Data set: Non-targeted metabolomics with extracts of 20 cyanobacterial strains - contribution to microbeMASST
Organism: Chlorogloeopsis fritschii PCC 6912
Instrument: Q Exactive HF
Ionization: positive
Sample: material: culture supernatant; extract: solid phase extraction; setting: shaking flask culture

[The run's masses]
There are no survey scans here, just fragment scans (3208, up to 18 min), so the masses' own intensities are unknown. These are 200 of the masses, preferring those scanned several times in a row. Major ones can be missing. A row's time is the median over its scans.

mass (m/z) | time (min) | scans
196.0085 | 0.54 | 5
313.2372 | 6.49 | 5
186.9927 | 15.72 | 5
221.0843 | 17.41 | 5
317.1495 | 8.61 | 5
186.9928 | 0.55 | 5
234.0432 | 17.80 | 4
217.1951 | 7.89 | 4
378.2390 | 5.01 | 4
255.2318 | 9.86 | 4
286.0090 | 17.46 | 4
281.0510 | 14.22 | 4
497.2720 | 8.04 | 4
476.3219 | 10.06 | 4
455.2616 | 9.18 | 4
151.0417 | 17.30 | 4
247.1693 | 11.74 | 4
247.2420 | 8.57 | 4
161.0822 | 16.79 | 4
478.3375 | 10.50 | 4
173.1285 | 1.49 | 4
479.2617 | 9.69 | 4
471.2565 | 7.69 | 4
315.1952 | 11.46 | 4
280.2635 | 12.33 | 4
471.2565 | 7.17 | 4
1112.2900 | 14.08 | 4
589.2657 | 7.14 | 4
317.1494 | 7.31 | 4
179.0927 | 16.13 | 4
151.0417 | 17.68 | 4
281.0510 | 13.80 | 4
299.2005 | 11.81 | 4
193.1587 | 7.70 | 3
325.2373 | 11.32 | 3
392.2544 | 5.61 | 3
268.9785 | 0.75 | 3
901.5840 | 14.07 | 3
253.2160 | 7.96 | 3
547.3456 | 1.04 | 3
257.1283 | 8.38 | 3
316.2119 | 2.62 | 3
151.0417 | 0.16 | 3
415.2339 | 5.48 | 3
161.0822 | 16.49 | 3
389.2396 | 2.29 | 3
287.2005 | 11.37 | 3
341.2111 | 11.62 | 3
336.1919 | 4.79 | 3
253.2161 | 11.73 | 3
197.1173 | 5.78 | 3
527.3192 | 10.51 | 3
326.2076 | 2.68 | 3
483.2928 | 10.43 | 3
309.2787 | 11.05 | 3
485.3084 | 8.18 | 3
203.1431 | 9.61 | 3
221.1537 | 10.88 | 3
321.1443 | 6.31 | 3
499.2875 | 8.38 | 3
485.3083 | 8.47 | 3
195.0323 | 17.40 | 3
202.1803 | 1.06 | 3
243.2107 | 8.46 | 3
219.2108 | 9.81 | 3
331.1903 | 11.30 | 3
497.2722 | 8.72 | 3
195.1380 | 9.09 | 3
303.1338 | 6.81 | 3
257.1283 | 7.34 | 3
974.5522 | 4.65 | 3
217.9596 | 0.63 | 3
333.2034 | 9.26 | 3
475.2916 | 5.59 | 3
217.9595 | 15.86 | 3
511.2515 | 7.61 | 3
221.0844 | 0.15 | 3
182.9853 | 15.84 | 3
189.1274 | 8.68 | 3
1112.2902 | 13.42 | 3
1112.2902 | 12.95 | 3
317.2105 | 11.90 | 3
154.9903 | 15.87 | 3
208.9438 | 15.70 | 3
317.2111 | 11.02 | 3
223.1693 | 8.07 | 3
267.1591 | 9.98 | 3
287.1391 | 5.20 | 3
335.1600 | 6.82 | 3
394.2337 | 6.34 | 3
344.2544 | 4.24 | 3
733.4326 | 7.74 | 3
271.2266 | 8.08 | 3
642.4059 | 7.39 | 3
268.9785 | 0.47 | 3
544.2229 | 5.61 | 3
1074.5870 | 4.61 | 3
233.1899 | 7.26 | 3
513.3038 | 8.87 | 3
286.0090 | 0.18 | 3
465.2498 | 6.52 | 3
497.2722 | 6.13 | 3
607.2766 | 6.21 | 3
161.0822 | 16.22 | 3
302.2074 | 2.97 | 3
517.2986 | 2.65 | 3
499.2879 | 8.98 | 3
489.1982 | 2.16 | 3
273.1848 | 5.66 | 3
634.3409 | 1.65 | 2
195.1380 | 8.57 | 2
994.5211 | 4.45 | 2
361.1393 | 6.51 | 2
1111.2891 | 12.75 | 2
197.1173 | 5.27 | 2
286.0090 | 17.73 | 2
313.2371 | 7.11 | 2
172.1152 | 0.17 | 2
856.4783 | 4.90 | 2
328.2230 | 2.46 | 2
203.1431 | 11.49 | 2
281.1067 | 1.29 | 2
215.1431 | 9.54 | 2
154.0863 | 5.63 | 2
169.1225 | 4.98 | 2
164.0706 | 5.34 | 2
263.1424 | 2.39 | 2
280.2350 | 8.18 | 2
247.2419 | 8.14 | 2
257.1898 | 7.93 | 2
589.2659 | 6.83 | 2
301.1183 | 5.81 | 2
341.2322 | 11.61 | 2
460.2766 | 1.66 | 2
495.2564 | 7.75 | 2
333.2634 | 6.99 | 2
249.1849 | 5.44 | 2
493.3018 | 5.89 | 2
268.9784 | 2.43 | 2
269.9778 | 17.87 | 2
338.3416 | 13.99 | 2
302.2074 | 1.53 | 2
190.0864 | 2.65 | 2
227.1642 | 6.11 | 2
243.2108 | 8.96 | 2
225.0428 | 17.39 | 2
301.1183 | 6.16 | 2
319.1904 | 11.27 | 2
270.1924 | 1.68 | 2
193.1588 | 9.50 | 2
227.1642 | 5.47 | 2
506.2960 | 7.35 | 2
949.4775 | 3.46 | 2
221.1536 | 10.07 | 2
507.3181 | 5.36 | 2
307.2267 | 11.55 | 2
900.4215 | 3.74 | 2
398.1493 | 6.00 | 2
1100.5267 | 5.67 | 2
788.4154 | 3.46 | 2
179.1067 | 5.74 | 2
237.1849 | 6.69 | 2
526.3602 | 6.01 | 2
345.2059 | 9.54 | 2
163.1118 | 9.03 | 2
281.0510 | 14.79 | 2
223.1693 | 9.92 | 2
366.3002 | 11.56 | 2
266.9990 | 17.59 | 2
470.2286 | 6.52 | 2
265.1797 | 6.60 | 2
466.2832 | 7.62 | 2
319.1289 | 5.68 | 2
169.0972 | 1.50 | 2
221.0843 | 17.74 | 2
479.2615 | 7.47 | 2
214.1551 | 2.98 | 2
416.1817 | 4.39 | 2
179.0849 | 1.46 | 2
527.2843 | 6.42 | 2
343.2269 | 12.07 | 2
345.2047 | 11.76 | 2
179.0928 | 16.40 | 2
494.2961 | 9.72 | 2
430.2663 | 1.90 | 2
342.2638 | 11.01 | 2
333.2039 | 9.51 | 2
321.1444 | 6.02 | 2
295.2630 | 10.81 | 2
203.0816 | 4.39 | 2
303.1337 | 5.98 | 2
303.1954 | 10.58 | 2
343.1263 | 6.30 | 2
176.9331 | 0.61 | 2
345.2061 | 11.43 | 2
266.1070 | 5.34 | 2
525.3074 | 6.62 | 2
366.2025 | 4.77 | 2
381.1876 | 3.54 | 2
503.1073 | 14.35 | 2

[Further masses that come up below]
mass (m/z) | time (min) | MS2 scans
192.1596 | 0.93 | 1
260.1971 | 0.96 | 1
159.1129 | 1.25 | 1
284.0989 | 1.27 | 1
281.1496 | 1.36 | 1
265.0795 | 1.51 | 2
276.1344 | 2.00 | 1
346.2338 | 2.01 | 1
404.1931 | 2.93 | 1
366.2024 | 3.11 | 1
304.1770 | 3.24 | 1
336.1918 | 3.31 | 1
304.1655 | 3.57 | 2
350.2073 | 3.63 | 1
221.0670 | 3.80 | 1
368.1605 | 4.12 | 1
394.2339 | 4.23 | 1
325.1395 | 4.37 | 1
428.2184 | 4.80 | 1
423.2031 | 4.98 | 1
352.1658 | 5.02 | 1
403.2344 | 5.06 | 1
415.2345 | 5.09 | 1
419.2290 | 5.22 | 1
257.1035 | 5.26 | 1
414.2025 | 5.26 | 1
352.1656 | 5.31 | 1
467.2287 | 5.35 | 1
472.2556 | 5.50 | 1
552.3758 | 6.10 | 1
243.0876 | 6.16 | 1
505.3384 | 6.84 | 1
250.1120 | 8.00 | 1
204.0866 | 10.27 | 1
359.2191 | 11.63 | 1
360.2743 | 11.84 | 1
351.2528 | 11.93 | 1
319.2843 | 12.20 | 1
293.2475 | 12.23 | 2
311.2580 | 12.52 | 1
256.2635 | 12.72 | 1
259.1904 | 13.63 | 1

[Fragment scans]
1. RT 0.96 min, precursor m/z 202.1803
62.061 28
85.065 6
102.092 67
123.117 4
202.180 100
[M+H]+, C11H23NO2, CC1(C)CC(O)CC(C)(C)N1CCO, 4-Hydroxy-1-(2-hydroxyethyl)-2,2,6,6-tetramethylpiperidine [level 2].
Peaks:
m/z 62.061 C2H8NO+
m/z 85.065 C5H9O+
m/z 102.092 C5H12NO+
m/z 123.117 C9H15+
m/z 202.180 precursor

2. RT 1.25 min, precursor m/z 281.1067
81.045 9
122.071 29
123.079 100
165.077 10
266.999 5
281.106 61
[M+H]+ of C12H16N4O2S; best candidate, uncertain: Cc1ncc(Cn2c(C)c(CCO)sc2=O)c(N)n1. Confidence 0.66.
Peaks:
m/z 81.045 C4H5N2+
m/z 122.071 C6H8N3+
m/z 123.079 C6H9N3+•
m/z 165.077 C7H9N4O+
m/z 281.106 precursor
Possible structures for C12H16N4O2S [M+H]+ (probability):
Cc1ncc(Cn2c(C)c(CCO)sc2=O)c(N)n1 66%
something else 34%

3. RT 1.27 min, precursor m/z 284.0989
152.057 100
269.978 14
[M+H]+ of C10H13N5O5; best candidate, uncertain: Guanosine, Nc1nc2c(ncn2C2OC(CO)C(O)C2O)c(=O)[nH]1. Confidence 0.65. Likely class: Purine nucleosides.
Peaks:
m/z 152.057 C5H6N5O+
Possible structures for C10H13N5O5 [M+H]+ (probability):
Guanosine, Nc1nc2c(ncn2C2OC(CO)C(O)C2O)c(=O)[nH]1 65%
something else 35%

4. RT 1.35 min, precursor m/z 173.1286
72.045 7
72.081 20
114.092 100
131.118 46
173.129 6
Putatively N-(4-acetamidobutyl)acetamide (C8H16N2O2, [M+H]+): CC(=O)NCCCCNC(C)=O. Class: Organic acids and derivatives / Carboxylic acids and derivatives.
Peaks:
m/z 72.045 C3H6NO+
m/z 72.081 C4H10N+
m/z 114.092 C6H12NO+ loss of C2H5NO
m/z 131.118 C6H15N2O+ loss of C2H2O
m/z 173.129 precursor

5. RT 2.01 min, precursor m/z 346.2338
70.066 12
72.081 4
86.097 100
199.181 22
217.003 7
Tentatively Leu-Leu-Thr, CC(C)CC(N)C(=O)NC(CC(C)C)C(=O)NC(C(=O)O)C(C)O or a related isomer (C16H31N3O5, [M+H]+). Confidence 0.50.
Peaks:
m/z 70.066 C4H8N+
m/z 72.081 C4H10N+
m/z 86.097 C5H12N+
m/z 199.181 C11H23N2O+

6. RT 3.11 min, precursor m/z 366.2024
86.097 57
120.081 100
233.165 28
Tentatively Phe-Leu-Ser, CC(C)CC(NC(=O)C(N)Cc1ccccc1)C(=O)NC(CO)C(=O)O or a related isomer (C18H27N3O5, [M+H]+). Confidence 0.53. Likely class: Polypeptides.
Peaks:
m/z 86.097 C5H12N+
m/z 120.081 C8H10N+
m/z 233.165 C14H21N2O+
Possible structures for C18H27N3O5 [M+H]+ (probability):
Phe-Ile-Ser, CCC(C)C(NC(=O)C(N)Cc1ccccc1)C(=O)NC(CO)C(=O)O 17%
Phe-Leu-Ser, CC(C)CC(NC(=O)C(N)Cc1ccccc1)C(=O)NC(CO)C(=O)O 17%
Leu-Phe-Ser, CC(C)CC(N)C(=O)NC(Cc1ccccc1)C(=O)NC(CO)C(=O)O 3%
something else 63%

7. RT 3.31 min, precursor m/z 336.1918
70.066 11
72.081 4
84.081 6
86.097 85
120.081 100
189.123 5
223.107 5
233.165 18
Tentatively Leu-Phe-Gly, CC(C)CC(N)C(=O)NC(Cc1ccccc1)C(=O)NCC(=O)O or a related isomer (C17H25N3O4, [M+H]+). Confidence 0.52. Likely class: Polypeptides.
Peaks:
m/z 70.066 C4H8N+
m/z 72.081 C4H10N+
m/z 84.081 C5H10N+
m/z 86.097 C5H12N+
m/z 120.081 C8H10N+
m/z 189.123 C8H17N2O3+
m/z 223.107 C11H15N2O3+
m/z 233.165 C14H21N2O+
Possible structures for C17H25N3O4 [M+H]+ (probability):
Leu-Phe-Gly, CC(C)CC(N)C(=O)NC(Cc1ccccc1)C(=O)NCC(=O)O 38%
Ile-Phe-Gly, CCC(C)C(N)C(=O)NC(Cc1ccccc1)C(=O)NCC(=O)O 7%
something else 55%

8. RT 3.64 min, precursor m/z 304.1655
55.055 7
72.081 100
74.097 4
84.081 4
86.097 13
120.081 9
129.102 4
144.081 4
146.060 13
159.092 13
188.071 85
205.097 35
Level 2: Val-trp | C16H21N3O3 | [M+H]+ | CC(C)C(N)C(=O)NC(Cc1c[nH]c2ccccc12)C(=O)O. Belongs to Organic acids and derivatives > Carboxylic acids and derivatives.
Peaks:
m/z 55.055 C4H7+
m/z 72.081 C4H10N+ valine immonium
m/z 84.081 C5H10N+
m/z 86.097 C5H12N+
m/z 120.081 C8H10N+
m/z 129.102 C6H13N2O+
m/z 144.081 C10H10N+
m/z 146.060 C9H8NO+
m/z 159.092 C10H11N2+ tryptophan immonium
m/z 188.071 C11H10NO2+
m/z 205.097 C11H13N2O2+ loss of C5H9NO

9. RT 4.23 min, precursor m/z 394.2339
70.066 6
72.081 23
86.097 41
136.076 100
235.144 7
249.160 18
Tentatively Tyr-Val-Leu, CC(C)CC(NC(=O)C(NC(=O)C(N)Cc1ccc(O)cc1)C(C)C)C(=O)O or a related isomer (C20H31N3O5, [M+H]+). Confidence 0.52.
Peaks:
m/z 70.066 C4H8N+
m/z 72.081 C4H10N+
m/z 86.097 C5H12N+
m/z 136.076 C8H10NO+
m/z 235.144 C13H19N2O2+
m/z 249.160 C14H21N2O2+
Possible structures for C20H31N3O5 [M+H]+ (probability):
Tyr-Val-Leu, CC(C)CC(NC(=O)C(NC(=O)C(N)Cc1ccc(O)cc1)C(C)C)C(=O)O 25%
Tyr-Val-Ile, CCC(C)C(NC(=O)C(NC(=O)C(N)Cc1ccc(O)cc1)C(C)C)C(=O)O 7%
something else 68%

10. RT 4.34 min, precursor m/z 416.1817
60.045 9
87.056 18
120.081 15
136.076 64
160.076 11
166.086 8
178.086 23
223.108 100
Likely Ser-Tyr-Phe, NC(CO)C(=O)NC(Cc1ccc(O)cc1)C(=O)NC(Cc1ccccc1)C(=O)O or a close isomer (C21H25N3O6, [M+H]+). Confidence 0.72.
Peaks:
m/z 60.045 C2H6NO+
m/z 87.056 C3H7N2O+
m/z 120.081 C8H10N+
m/z 136.076 C8H10NO+
m/z 160.076 C10H10NO+
m/z 166.086 C9H12NO2+
m/z 178.086 C10H12NO2+
m/z 223.108 C11H15N2O3+

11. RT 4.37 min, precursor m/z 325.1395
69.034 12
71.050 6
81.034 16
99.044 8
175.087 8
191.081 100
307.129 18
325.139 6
[M+H]+ of C15H20N2O6, probably Quinoxalinedione + 2Methyl +, Cc1cc2[nH]c(=O)c(=O)n(CC(O)C(O)C(O)CO)c2cc1C. Confidence 0.72. Likely class: Diazanaphthalenes.
Peaks:
m/z 69.034 C4H5O+
m/z 71.050 C4H7O+
m/z 81.034 C5H5O+
m/z 99.044 C5H7O2+
m/z 175.087 C10H11N2O+
m/z 191.081 C10H11N2O2+
m/z 325.139 precursor
Possible structures for C15H20N2O6 [M+H]+ (probability):
Quinoxalinedione + 2Methyl +, Cc1cc2[nH]c(=O)c(=O)n(CC(O)C(O)C(O)CO)c2cc1C 72%
something else 28%

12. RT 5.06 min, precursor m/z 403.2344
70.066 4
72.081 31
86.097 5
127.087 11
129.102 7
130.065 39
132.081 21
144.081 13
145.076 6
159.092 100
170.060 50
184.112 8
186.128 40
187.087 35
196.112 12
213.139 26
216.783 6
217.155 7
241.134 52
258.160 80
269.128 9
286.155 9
Likely CC(C)C(NC(=O)C(NC(=O)C(N)Cc1c[nH]c2ccccc12)C(C)C)C(=O)O or a close isomer (C21H30N4O4, [M+H]+). Confidence 0.71.
Peaks:
m/z 70.066 C4H8N+
m/z 72.081 C4H10N+
m/z 86.097 C5H12N+
m/z 127.087 C6H11N2O+
m/z 129.102 C6H13N2O+
m/z 130.065 C9H8N+
m/z 132.081 C9H10N+
m/z 144.081 C10H10N+
m/z 145.076 C9H9N2+
m/z 159.092 C10H11N2+
m/z 170.060 C11H8NO+
m/z 184.112 C13H14N+
m/z 186.128 C13H16N+
m/z 187.087 C11H11N2O+
m/z 196.112 C14H14N+
m/z 213.139 C14H17N2+
m/z 217.155 C10H21N2O3+
m/z 241.134 C15H17N2O+
m/z 258.160 C15H20N3O+

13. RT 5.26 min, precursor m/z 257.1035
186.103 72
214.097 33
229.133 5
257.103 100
[M+H]+ of C13H12N4O2, probably Lumiflavin, Cc1cc2nc3c(O)nc(=O)nc-3n(C)c2cc1C. Confidence 0.81. Likely class: Pteridines and derivatives.
Peaks:
m/z 186.103 C11H12N3+ loss of C2HNO2
m/z 214.097 C12H12N3O+ loss of HNCO
m/z 257.103 precursor
Possible structures for C13H12N4O2 [M+H]+ (probability):
Lumiflavin, Cc1cc2nc3c(O)nc(=O)nc-3n(C)c2cc1C 81%
something else 19%

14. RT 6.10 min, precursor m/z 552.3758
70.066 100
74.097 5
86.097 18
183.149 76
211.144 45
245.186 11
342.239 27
Tentatively CC(C)CC(N)C(=O)N1CCCC1C(=O)N1CCCC1C(=O)NC(CC(C)C)C(=O)NC(CC(C)C)C(=O)O or a related isomer (C28H49N5O6, [M+H]+). Confidence 0.50.
Peaks:
m/z 70.066 C4H8N+
m/z 74.097 C4H12N+
m/z 86.097 C5H12N+
m/z 183.149 C10H19N2O+
m/z 211.144 C11H19N2O2+
m/z 245.186 C12H25N2O3+

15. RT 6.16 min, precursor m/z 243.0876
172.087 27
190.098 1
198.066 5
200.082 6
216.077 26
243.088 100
Level 2: lumichrome | C12H10N4O2 | [M+H]+ | Cc1cc2nc3nc(O)nc(O)c3nc2cc1C. Compound class: Organoheterocyclic compounds > Pteridines and derivatives.
Peaks:
m/z 172.087 C10H10N3+ loss of C2HNO2
m/z 198.066 C11H8N3O+ loss of CH3NO
m/z 200.082 C11H10N3O+ loss of HNCO
m/z 216.077 C11H10N3O2+ loss of HCN
m/z 243.088 precursor

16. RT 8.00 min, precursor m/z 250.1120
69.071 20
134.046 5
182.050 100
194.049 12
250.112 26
[M+H]+ of C11H15N5S; best candidate, uncertain: N-(3-methylbut-2-enyl)-2-methylsulfanyl-7H-purin-6-amine, CSc1nc(NCC=C(C)C)c2[nH]cnc2n1. Confidence 0.61.
Peaks:
m/z 69.071 C5H9+
m/z 134.046 C5H4N5+
m/z 182.050 C6H8N5S+ loss of C5H8
m/z 194.049 C7H8N5S+ loss of C4H8
m/z 250.112 precursor
Possible structures for C11H15N5S [M+H]+ (probability):
N-(3-methylbut-2-enyl)-2-methylsulfanyl-7H-purin-6-amine, CSc1nc(NCC=C(C)C)c2[nH]cnc2n1 61%
something else 39%

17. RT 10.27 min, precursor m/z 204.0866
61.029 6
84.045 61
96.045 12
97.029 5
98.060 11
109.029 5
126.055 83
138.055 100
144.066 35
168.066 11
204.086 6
[M+H-H2O]+ of N-acetylglucosamine (C8H15NO6); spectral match. CC(O)=NC1C(O)OC(CO)C(O)C1O. (Organic oxygen compounds > Organooxygen compounds).
Peaks:
m/z 61.029 C2H5O2+
m/z 84.045 C4H6NO+
m/z 96.045 C5H6NO+
m/z 97.029 C5H5O2+
m/z 98.060 C5H8NO+
m/z 109.029 C6H5O2+
m/z 126.055 C6H8NO2+ loss of C2H6O3
m/z 138.055 C7H8NO2+
m/z 144.066 C6H10NO3+ loss of C2H4O2
m/z 168.066 C8H10NO3+ loss of 2 H2O
m/z 204.086 precursor

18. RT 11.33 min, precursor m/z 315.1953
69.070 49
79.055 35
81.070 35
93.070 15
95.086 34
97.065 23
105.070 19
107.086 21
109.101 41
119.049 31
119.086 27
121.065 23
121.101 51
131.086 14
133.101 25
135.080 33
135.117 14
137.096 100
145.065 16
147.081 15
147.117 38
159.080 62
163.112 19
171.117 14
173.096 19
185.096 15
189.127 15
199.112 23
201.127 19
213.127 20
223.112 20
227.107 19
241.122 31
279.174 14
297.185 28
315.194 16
C20H26O3, seen as [M+H]+. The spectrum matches 4-Oxoretinoic acid, CC(C=CC1=C(C)C(=O)CCC1(C)C)=CC=CC(C)=CC(=O)O (MSI level 2).
Peaks:
m/z 69.070 C5H9+
m/z 79.055 C6H7+
m/z 81.070 C6H9+
m/z 95.086 C7H11+
m/z 97.065 C6H9O+
m/z 105.070 C8H9+
m/z 109.101 C8H13+
m/z 119.049 C8H7O+
m/z 121.065 C8H9O+
m/z 121.101 C9H13+
m/z 133.101 C10H13+
m/z 135.080 C9H11O+
m/z 137.096 C9H13O+
m/z 145.065 C10H9O+
m/z 147.081 C10H11O+
m/z 147.117 C11H15+
m/z 159.080 C11H11O+
m/z 163.112 C11H15O+
m/z 171.117 C13H15+
m/z 173.096 C12H13O+
m/z 185.096 C13H13O+
m/z 189.127 C13H17O+
m/z 199.112 C14H15O+
m/z 201.127 C14H17O+
m/z 213.127 C15H17O+
m/z 227.107 C15H15O2+ loss of C5H12O
m/z 241.122 C16H17O2+ loss of C4H10O
m/z 279.174 C20H23O+ loss of 2 H2O
m/z 315.194 precursor

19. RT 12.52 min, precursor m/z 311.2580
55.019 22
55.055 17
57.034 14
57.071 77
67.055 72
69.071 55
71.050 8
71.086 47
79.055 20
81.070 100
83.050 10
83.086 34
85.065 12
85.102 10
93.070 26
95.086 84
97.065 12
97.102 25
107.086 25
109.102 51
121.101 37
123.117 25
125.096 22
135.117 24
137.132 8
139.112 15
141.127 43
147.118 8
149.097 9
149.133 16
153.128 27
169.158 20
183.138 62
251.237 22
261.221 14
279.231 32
Likely the lipid FA 18:2;O methyl ester (C19H34O3, [M+H]+). Confidence 0.75.
Peaks:
m/z 55.019 C3H3O+
m/z 55.055 C4H7+
m/z 57.034 C3H5O+
m/z 57.071 C4H9+
m/z 67.055 C5H7+
m/z 69.071 C5H9+
m/z 71.050 C4H7O+
m/z 71.086 C5H11+
m/z 79.055 C6H7+
m/z 81.070 C6H9+
m/z 83.050 C5H7O+
m/z 83.086 C6H11+
m/z 85.065 C5H9O+
m/z 85.102 C6H13+
m/z 93.070 C7H9+
m/z 95.086 C7H11+
m/z 97.065 C6H9O+
m/z 97.102 C7H13+
m/z 107.086 C8H11+
m/z 109.102 C8H13+
m/z 121.101 C9H13+
m/z 123.117 C9H15+
m/z 125.096 C8H13O+
m/z 135.117 C10H15+
m/z 137.132 C10H17+
m/z 139.112 C9H15O+
m/z 141.127 C9H17O+
m/z 149.097 C10H13O+
m/z 149.133 C11H17+
m/z 153.128 C10H17O+
m/z 169.158 C11H21O+
m/z 183.138 C11H19O2+

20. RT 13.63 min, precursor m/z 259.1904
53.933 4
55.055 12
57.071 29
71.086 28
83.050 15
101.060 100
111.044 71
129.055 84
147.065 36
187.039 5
Likely Mono(2-ethylhexyl) adipate, CCCCC(CC)COC(=O)CCCCC(=O)O or a close isomer (C14H26O4, [M+H]+). Confidence 0.83. Likely class: Fatty Acyls.
Peaks:
m/z 55.055 C4H7+
m/z 57.071 C4H9+
m/z 71.086 C5H11+
m/z 83.050 C5H7O+
m/z 101.060 C5H9O2+
m/z 111.044 C6H7O2+
m/z 129.055 C6H9O3+
m/z 147.065 C6H11O4+
Possible structures for C14H26O4 [M+H]+ (probability):
Mono(2-ethylhexyl) adipate, CCCCC(CC)COC(=O)CCCCC(=O)O 40%
Diisobutyl adipate, CC(C)COC(=O)CCCCC(=O)OCC(C)C 4%
something else 56%

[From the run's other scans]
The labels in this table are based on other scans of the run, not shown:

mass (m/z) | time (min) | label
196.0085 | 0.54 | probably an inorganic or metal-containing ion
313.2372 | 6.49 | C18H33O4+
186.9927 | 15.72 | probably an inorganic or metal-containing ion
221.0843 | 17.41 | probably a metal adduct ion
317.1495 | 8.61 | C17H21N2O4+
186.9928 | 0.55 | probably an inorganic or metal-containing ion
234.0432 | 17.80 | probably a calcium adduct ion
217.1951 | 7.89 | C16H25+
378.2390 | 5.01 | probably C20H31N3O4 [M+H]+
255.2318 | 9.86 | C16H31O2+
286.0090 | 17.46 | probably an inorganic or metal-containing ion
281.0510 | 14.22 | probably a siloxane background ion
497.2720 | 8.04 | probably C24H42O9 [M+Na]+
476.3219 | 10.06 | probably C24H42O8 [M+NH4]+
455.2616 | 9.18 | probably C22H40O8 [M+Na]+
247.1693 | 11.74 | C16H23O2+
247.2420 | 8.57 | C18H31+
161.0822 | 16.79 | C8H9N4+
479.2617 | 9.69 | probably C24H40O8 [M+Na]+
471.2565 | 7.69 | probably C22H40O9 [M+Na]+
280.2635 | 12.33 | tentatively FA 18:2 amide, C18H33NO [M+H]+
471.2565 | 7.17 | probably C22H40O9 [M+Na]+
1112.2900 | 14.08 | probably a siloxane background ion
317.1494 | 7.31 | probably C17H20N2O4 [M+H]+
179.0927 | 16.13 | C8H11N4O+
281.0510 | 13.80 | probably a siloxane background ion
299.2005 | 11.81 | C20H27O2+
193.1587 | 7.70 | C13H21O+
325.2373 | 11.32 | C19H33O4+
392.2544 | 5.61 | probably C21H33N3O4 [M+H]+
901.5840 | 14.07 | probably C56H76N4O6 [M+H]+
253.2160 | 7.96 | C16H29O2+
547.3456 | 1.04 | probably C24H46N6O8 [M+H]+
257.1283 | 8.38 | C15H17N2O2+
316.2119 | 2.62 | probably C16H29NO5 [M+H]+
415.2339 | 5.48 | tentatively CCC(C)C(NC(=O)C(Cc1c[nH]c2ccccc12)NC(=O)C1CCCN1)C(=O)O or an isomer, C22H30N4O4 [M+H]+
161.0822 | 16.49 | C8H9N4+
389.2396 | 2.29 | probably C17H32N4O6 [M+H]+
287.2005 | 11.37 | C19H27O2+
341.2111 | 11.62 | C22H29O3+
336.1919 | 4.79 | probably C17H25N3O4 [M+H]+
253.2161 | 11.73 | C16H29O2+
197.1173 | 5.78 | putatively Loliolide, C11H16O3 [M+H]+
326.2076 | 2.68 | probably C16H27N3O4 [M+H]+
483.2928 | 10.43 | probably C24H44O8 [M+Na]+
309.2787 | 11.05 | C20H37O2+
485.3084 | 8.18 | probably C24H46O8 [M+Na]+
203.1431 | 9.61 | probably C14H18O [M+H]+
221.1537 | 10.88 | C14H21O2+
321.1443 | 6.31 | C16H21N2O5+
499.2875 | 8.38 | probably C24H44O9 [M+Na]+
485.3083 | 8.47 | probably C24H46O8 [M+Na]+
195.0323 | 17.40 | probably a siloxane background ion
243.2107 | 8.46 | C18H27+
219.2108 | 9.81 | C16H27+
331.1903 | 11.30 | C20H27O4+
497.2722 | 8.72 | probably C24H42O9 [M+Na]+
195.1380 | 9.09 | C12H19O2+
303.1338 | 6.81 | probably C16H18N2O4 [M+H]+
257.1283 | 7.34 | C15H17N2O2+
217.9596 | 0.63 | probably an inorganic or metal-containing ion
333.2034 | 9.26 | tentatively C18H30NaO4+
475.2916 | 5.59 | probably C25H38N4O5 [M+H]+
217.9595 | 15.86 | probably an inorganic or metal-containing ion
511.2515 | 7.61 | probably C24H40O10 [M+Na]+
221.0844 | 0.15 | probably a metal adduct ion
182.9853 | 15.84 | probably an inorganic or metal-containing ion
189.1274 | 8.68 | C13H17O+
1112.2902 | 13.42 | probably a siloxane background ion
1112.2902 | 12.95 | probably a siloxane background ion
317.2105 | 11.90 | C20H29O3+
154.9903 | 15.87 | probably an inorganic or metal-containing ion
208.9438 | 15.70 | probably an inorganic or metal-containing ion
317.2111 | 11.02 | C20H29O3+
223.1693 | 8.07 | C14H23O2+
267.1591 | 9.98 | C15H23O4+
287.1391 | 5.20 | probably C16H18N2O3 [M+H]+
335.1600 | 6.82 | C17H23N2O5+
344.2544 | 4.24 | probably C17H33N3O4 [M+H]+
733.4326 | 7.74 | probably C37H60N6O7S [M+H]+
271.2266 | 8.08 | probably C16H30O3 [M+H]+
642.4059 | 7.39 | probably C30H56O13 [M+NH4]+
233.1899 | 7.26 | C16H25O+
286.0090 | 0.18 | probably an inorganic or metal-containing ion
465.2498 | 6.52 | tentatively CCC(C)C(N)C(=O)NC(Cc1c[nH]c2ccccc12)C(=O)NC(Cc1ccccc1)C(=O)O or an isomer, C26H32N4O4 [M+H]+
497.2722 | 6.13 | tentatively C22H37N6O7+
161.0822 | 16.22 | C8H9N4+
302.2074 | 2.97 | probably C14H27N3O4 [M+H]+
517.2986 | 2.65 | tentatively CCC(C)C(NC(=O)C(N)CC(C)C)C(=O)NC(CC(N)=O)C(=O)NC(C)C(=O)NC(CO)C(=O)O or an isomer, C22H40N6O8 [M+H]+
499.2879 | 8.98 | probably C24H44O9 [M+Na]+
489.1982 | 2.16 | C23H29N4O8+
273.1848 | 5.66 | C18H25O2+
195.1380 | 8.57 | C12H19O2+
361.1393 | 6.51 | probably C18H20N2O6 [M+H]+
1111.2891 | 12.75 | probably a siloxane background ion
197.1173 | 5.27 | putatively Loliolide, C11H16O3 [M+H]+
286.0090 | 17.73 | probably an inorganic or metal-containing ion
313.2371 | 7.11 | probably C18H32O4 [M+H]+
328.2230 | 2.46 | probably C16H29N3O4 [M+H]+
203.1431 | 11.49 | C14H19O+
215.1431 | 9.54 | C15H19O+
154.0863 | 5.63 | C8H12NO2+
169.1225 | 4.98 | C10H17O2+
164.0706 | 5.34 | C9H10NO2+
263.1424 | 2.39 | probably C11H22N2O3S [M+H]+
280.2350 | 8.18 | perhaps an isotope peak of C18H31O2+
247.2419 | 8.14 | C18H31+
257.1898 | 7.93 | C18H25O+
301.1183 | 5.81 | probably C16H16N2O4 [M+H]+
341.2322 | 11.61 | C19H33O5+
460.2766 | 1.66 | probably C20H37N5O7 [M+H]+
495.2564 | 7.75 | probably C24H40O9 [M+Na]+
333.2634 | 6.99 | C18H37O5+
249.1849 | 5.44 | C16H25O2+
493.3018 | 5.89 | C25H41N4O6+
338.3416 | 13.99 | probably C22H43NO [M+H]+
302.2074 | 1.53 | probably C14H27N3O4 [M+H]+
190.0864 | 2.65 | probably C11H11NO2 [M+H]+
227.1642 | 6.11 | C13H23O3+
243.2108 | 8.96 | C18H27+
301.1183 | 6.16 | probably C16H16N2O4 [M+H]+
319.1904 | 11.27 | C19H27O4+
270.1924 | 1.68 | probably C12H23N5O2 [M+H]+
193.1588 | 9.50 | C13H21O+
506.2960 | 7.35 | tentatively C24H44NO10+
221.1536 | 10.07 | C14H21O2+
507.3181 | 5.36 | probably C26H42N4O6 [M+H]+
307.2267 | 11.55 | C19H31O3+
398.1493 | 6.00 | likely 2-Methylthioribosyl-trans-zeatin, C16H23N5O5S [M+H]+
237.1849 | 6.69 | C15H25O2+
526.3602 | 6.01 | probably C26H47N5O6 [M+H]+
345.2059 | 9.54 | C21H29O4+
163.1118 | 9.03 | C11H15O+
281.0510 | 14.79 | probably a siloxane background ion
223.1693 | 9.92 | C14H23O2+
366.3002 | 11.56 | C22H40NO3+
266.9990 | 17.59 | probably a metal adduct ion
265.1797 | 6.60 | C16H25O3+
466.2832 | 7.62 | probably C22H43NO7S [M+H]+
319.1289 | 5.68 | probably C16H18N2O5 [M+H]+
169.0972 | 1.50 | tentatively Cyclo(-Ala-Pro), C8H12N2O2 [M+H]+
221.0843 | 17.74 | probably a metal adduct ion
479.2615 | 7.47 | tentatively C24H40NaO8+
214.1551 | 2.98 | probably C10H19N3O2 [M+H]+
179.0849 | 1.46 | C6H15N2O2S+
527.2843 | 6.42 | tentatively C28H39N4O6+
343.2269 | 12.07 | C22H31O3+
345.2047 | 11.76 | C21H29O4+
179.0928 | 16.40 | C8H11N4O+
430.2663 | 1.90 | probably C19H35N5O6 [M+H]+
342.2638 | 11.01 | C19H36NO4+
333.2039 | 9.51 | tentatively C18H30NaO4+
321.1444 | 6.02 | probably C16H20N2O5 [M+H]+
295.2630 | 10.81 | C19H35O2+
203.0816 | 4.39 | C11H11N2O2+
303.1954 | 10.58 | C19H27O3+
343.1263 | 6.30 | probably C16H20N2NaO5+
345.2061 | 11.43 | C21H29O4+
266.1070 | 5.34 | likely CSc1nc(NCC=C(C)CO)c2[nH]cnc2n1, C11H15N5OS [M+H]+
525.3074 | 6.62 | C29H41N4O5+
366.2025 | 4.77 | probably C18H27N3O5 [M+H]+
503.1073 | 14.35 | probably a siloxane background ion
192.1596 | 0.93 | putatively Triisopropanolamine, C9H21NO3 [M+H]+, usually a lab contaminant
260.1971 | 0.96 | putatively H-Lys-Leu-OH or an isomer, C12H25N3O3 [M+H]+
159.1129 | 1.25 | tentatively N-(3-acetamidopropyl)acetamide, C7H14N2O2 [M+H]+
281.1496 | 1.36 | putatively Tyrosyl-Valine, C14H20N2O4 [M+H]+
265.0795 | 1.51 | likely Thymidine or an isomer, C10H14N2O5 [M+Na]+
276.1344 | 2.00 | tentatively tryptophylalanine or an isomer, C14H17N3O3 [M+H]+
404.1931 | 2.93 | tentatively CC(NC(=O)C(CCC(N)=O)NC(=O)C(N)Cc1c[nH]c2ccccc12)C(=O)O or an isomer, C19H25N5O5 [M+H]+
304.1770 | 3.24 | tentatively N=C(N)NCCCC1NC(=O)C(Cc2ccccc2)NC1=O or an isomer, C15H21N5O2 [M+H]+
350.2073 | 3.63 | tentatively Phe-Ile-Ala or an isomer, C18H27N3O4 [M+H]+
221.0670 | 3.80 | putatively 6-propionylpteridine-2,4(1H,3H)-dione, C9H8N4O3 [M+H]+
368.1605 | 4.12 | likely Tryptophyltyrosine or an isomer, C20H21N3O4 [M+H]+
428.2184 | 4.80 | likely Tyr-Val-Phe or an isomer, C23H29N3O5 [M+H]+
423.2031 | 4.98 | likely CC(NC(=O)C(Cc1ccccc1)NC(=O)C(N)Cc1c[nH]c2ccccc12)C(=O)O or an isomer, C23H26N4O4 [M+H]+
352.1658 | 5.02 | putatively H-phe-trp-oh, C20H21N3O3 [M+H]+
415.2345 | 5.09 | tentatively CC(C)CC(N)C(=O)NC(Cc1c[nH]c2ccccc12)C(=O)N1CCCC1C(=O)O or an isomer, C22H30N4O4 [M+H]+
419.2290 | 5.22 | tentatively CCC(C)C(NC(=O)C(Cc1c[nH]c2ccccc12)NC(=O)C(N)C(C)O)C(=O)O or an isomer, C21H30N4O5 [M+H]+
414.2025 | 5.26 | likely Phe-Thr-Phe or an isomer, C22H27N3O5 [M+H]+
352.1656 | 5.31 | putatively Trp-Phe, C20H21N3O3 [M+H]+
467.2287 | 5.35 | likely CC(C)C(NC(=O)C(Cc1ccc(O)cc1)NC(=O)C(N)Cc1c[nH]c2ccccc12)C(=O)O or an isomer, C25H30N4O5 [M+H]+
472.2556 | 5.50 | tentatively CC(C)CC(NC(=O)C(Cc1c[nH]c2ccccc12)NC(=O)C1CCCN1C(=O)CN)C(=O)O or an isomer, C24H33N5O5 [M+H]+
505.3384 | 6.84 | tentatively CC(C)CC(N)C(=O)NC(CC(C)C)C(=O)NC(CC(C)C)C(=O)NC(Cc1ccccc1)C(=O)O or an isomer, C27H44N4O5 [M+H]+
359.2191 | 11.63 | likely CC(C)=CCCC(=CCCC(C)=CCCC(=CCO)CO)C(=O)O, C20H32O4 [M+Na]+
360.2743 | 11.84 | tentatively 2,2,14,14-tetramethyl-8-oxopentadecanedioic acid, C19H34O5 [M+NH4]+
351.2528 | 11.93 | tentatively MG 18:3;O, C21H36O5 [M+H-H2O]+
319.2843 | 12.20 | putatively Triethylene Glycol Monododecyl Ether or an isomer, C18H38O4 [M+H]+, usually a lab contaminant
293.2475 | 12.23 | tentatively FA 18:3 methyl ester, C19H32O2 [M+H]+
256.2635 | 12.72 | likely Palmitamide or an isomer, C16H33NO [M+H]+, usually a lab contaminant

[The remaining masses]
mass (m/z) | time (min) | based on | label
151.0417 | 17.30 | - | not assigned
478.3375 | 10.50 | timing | probably [M+NH4]+ of the molecule that gives 483.2928 (C24H44O8)
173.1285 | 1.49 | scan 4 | putatively N-(4-acetamidobutyl)acetamide, C8H16N2O2 [M+H]+
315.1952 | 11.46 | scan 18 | putatively 4-Oxoretinoic acid, C20H26O3 [M+H]+
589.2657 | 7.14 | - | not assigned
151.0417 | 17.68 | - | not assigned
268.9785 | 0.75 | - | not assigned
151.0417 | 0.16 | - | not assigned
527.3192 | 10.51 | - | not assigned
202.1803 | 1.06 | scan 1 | putatively 4-Hydroxy-1-(2-hydroxyethyl)-2,2,6,6-tetramethylpiperidine, C11H23NO2 [M+H]+, usually a lab contaminant
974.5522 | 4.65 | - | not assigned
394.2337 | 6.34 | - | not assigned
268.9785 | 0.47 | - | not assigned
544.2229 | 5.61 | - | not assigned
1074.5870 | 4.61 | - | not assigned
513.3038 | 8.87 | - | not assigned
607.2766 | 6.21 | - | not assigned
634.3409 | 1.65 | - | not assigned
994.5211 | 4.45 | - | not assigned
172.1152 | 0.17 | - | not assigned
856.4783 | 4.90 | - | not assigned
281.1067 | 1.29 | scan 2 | tentatively Cc1ncc(Cn2c(C)c(CCO)sc2=O)c(N)n1, C12H16N4O2S [M+H]+
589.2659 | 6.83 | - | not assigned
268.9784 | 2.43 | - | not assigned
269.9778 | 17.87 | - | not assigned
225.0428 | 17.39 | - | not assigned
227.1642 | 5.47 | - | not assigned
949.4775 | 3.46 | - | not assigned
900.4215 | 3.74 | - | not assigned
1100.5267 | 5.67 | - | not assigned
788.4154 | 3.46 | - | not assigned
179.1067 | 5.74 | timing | probably [M+H-H2O]+ of the molecule that gives 197.1173 (putatively Loliolide)
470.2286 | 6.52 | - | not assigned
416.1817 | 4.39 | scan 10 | likely Ser-Tyr-Phe or an isomer, C21H25N3O6 [M+H]+
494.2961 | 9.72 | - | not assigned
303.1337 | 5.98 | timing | probably [M+H-H2O]+ of the molecule that gives 321.1444 (C16H20N2O5)
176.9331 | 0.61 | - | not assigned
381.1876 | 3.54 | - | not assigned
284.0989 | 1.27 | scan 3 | tentatively Guanosine, C10H13N5O5 [M+H]+
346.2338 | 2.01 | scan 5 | tentatively Leu-Leu-Thr or an isomer, C16H31N3O5 [M+H]+
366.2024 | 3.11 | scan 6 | tentatively Phe-Leu-Ser or an isomer, C18H27N3O5 [M+H]+
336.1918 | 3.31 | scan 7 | tentatively Leu-Phe-Gly or an isomer, C17H25N3O4 [M+H]+
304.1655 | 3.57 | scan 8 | putatively Val-trp, C16H21N3O3 [M+H]+
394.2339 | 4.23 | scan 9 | tentatively Tyr-Val-Leu or an isomer, C20H31N3O5 [M+H]+
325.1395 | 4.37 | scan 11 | likely Quinoxalinedione + 2Methyl +, C15H20N2O6 [M+H]+
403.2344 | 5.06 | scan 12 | likely CC(C)C(NC(=O)C(NC(=O)C(N)Cc1c[nH]c2ccccc12)C(C)C)C(=O)O or an isomer, C21H30N4O4 [M+H]+
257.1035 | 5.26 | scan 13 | likely Lumiflavin, C13H12N4O2 [M+H]+
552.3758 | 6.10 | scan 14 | tentatively CC(C)CC(N)C(=O)N1CCCC1C(=O)N1CCCC1C(=O)NC(CC(C)C)C(=O)NC(CC(C)C)C(=O)O or an isomer, C28H49N5O6 [M+H]+
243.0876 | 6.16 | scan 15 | putatively lumichrome, C12H10N4O2 [M+H]+
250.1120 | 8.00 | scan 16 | tentatively N-(3-methylbut-2-enyl)-2-methylsulfanyl-7H-purin-6-amine, C11H15N5S [M+H]+
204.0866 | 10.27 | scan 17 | putatively N-acetylglucosamine, C8H15NO6 [M+H-H2O]+
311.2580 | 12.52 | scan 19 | likely FA 18:2;O methyl ester, C19H34O3 [M+H]+
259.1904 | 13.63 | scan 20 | likely Mono(2-ethylhexyl) adipate or an isomer, C14H26O4 [M+H]+, usually a lab contaminant

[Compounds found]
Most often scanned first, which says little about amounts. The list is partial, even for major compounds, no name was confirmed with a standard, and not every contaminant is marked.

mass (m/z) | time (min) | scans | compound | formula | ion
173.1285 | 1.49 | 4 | putatively N-(4-acetamidobutyl)acetamide | C8H16N2O2 | [M+H]+
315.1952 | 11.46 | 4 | putatively 4-Oxoretinoic acid | C20H26O3 | [M+H]+
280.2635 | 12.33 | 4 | tentatively FA 18:2 amide | C18H33NO | [M+H]+
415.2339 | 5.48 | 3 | tentatively CCC(C)C(NC(=O)C(Cc1c[nH]c2ccccc12)NC(=O)C1CCCN1)C(=O)O or an isomer | C22H30N4O4 | [M+H]+
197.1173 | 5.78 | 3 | putatively Loliolide | C11H16O3 | [M+H]+
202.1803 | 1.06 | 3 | putatively 4-Hydroxy-1-(2-hydroxyethyl)-2,2,6,6-tetramethylpiperidine, usually a lab contaminant | C11H23NO2 | [M+H]+
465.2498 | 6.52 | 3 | tentatively CCC(C)C(N)C(=O)NC(Cc1c[nH]c2ccccc12)C(=O)NC(Cc1ccccc1)C(=O)O or an isomer | C26H32N4O4 | [M+H]+
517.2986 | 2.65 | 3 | tentatively CCC(C)C(NC(=O)C(N)CC(C)C)C(=O)NC(CC(N)=O)C(=O)NC(C)C(=O)NC(CO)C(=O)O or an isomer | C22H40N6O8 | [M+H]+
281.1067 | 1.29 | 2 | tentatively Cc1ncc(Cn2c(C)c(CCO)sc2=O)c(N)n1 | C12H16N4O2S | [M+H]+
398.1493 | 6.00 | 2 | likely 2-Methylthioribosyl-trans-zeatin | C16H23N5O5S | [M+H]+
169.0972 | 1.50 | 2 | tentatively Cyclo(-Ala-Pro) | C8H12N2O2 | [M+H]+
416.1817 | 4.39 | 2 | likely Ser-Tyr-Phe or an isomer | C21H25N3O6 | [M+H]+
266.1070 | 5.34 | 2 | likely CSc1nc(NCC=C(C)CO)c2[nH]cnc2n1 | C11H15N5OS | [M+H]+
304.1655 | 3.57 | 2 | putatively Val-trp | C16H21N3O3 | [M+H]+
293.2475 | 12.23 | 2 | tentatively FA 18:3 methyl ester | C19H32O2 | [M+H]+
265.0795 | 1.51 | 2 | likely Thymidine or an isomer | C10H14N2O5 | [M+Na]+
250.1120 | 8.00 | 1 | tentatively N-(3-methylbut-2-enyl)-2-methylsulfanyl-7H-purin-6-amine | C11H15N5S | [M+H]+
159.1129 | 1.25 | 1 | tentatively N-(3-acetamidopropyl)acetamide | C7H14N2O2 | [M+H]+
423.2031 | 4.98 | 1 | likely CC(NC(=O)C(Cc1ccccc1)NC(=O)C(N)Cc1c[nH]c2ccccc12)C(=O)O or an isomer | C23H26N4O4 | [M+H]+
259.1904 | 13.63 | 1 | likely Mono(2-ethylhexyl) adipate or an isomer, usually a lab contaminant | C14H26O4 | [M+H]+
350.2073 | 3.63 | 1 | tentatively Phe-Ile-Ala or an isomer | C18H27N3O4 | [M+H]+
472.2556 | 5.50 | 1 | tentatively CC(C)CC(NC(=O)C(Cc1c[nH]c2ccccc12)NC(=O)C1CCCN1C(=O)CN)C(=O)O or an isomer | C24H33N5O5 | [M+H]+
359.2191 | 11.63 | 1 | likely CC(C)=CCCC(=CCCC(C)=CCCC(=CCO)CO)C(=O)O | C20H32O4 | [M+Na]+
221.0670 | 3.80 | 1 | putatively 6-propionylpteridine-2,4(1H,3H)-dione | C9H8N4O3 | [M+H]+
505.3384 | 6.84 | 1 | tentatively CC(C)CC(N)C(=O)NC(CC(C)C)C(=O)NC(CC(C)C)C(=O)NC(Cc1ccccc1)C(=O)O or an isomer | C27H44N4O5 | [M+H]+
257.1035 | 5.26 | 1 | likely Lumiflavin | C13H12N4O2 | [M+H]+
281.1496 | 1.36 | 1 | putatively Tyrosyl-Valine | C14H20N2O4 | [M+H]+
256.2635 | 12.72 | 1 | likely Palmitamide or an isomer, usually a lab contaminant | C16H33NO | [M+H]+
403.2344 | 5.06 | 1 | likely CC(C)C(NC(=O)C(NC(=O)C(N)Cc1c[nH]c2ccccc12)C(C)C)C(=O)O or an isomer | C21H30N4O4 | [M+H]+
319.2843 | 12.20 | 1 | putatively Triethylene Glycol Monododecyl Ether or an isomer, usually a lab contaminant | C18H38O4 | [M+H]+
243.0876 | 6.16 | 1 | putatively lumichrome | C12H10N4O2 | [M+H]+
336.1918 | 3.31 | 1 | tentatively Leu-Phe-Gly or an isomer | C17H25N3O4 | [M+H]+
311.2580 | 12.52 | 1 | likely FA 18:2;O methyl ester | C19H34O3 | [M+H]+
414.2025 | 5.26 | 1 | likely Phe-Thr-Phe or an isomer | C22H27N3O5 | [M+H]+
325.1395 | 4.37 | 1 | likely Quinoxalinedione + 2Methyl + | C15H20N2O6 | [M+H]+
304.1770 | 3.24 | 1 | tentatively N=C(N)NCCCC1NC(=O)C(Cc2ccccc2)NC1=O or an isomer | C15H21N5O2 | [M+H]+
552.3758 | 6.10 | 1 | tentatively CC(C)CC(N)C(=O)N1CCCC1C(=O)N1CCCC1C(=O)NC(CC(C)C)C(=O)NC(CC(C)C)C(=O)O or an isomer | C28H49N5O6 | [M+H]+
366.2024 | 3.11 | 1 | tentatively Phe-Leu-Ser or an isomer | C18H27N3O5 | [M+H]+
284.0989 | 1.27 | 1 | tentatively Guanosine | C10H13N5O5 | [M+H]+
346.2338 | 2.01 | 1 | tentatively Leu-Leu-Thr or an isomer | C16H31N3O5 | [M+H]+
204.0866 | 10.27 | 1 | putatively N-acetylglucosamine | C8H15NO6 | [M+H-H2O]+
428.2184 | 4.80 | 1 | likely Tyr-Val-Phe or an isomer | C23H29N3O5 | [M+H]+
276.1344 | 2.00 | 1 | tentatively tryptophylalanine or an isomer | C14H17N3O3 | [M+H]+
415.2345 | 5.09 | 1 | tentatively CC(C)CC(N)C(=O)NC(Cc1c[nH]c2ccccc12)C(=O)N1CCCC1C(=O)O or an isomer | C22H30N4O4 | [M+H]+
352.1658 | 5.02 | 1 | putatively H-phe-trp-oh | C20H21N3O3 | [M+H]+
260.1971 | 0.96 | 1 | putatively H-Lys-Leu-OH or an isomer | C12H25N3O3 | [M+H]+
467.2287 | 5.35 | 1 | likely CC(C)C(NC(=O)C(Cc1ccc(O)cc1)NC(=O)C(N)Cc1c[nH]c2ccccc12)C(=O)O or an isomer | C25H30N4O5 | [M+H]+
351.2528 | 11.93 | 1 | tentatively MG 18:3;O | C21H36O5 | [M+H-H2O]+
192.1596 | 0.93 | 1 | putatively Triisopropanolamine, usually a lab contaminant | C9H21NO3 | [M+H]+
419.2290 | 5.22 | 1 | tentatively CCC(C)C(NC(=O)C(Cc1c[nH]c2ccccc12)NC(=O)C(N)C(C)O)C(=O)O or an isomer | C21H30N4O5 | [M+H]+
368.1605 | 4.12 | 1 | likely Tryptophyltyrosine or an isomer | C20H21N3O4 | [M+H]+
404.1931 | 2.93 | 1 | tentatively CC(NC(=O)C(CCC(N)=O)NC(=O)C(N)Cc1c[nH]c2ccccc12)C(=O)O or an isomer | C19H25N5O5 | [M+H]+
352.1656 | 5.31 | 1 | putatively Trp-Phe | C20H21N3O3 | [M+H]+
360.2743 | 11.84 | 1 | tentatively 2,2,14,14-tetramethyl-8-oxopentadecanedioic acid | C19H34O5 | [M+NH4]+
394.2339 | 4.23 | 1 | tentatively Tyr-Val-Leu or an isomer | C20H31N3O5 | [M+H]+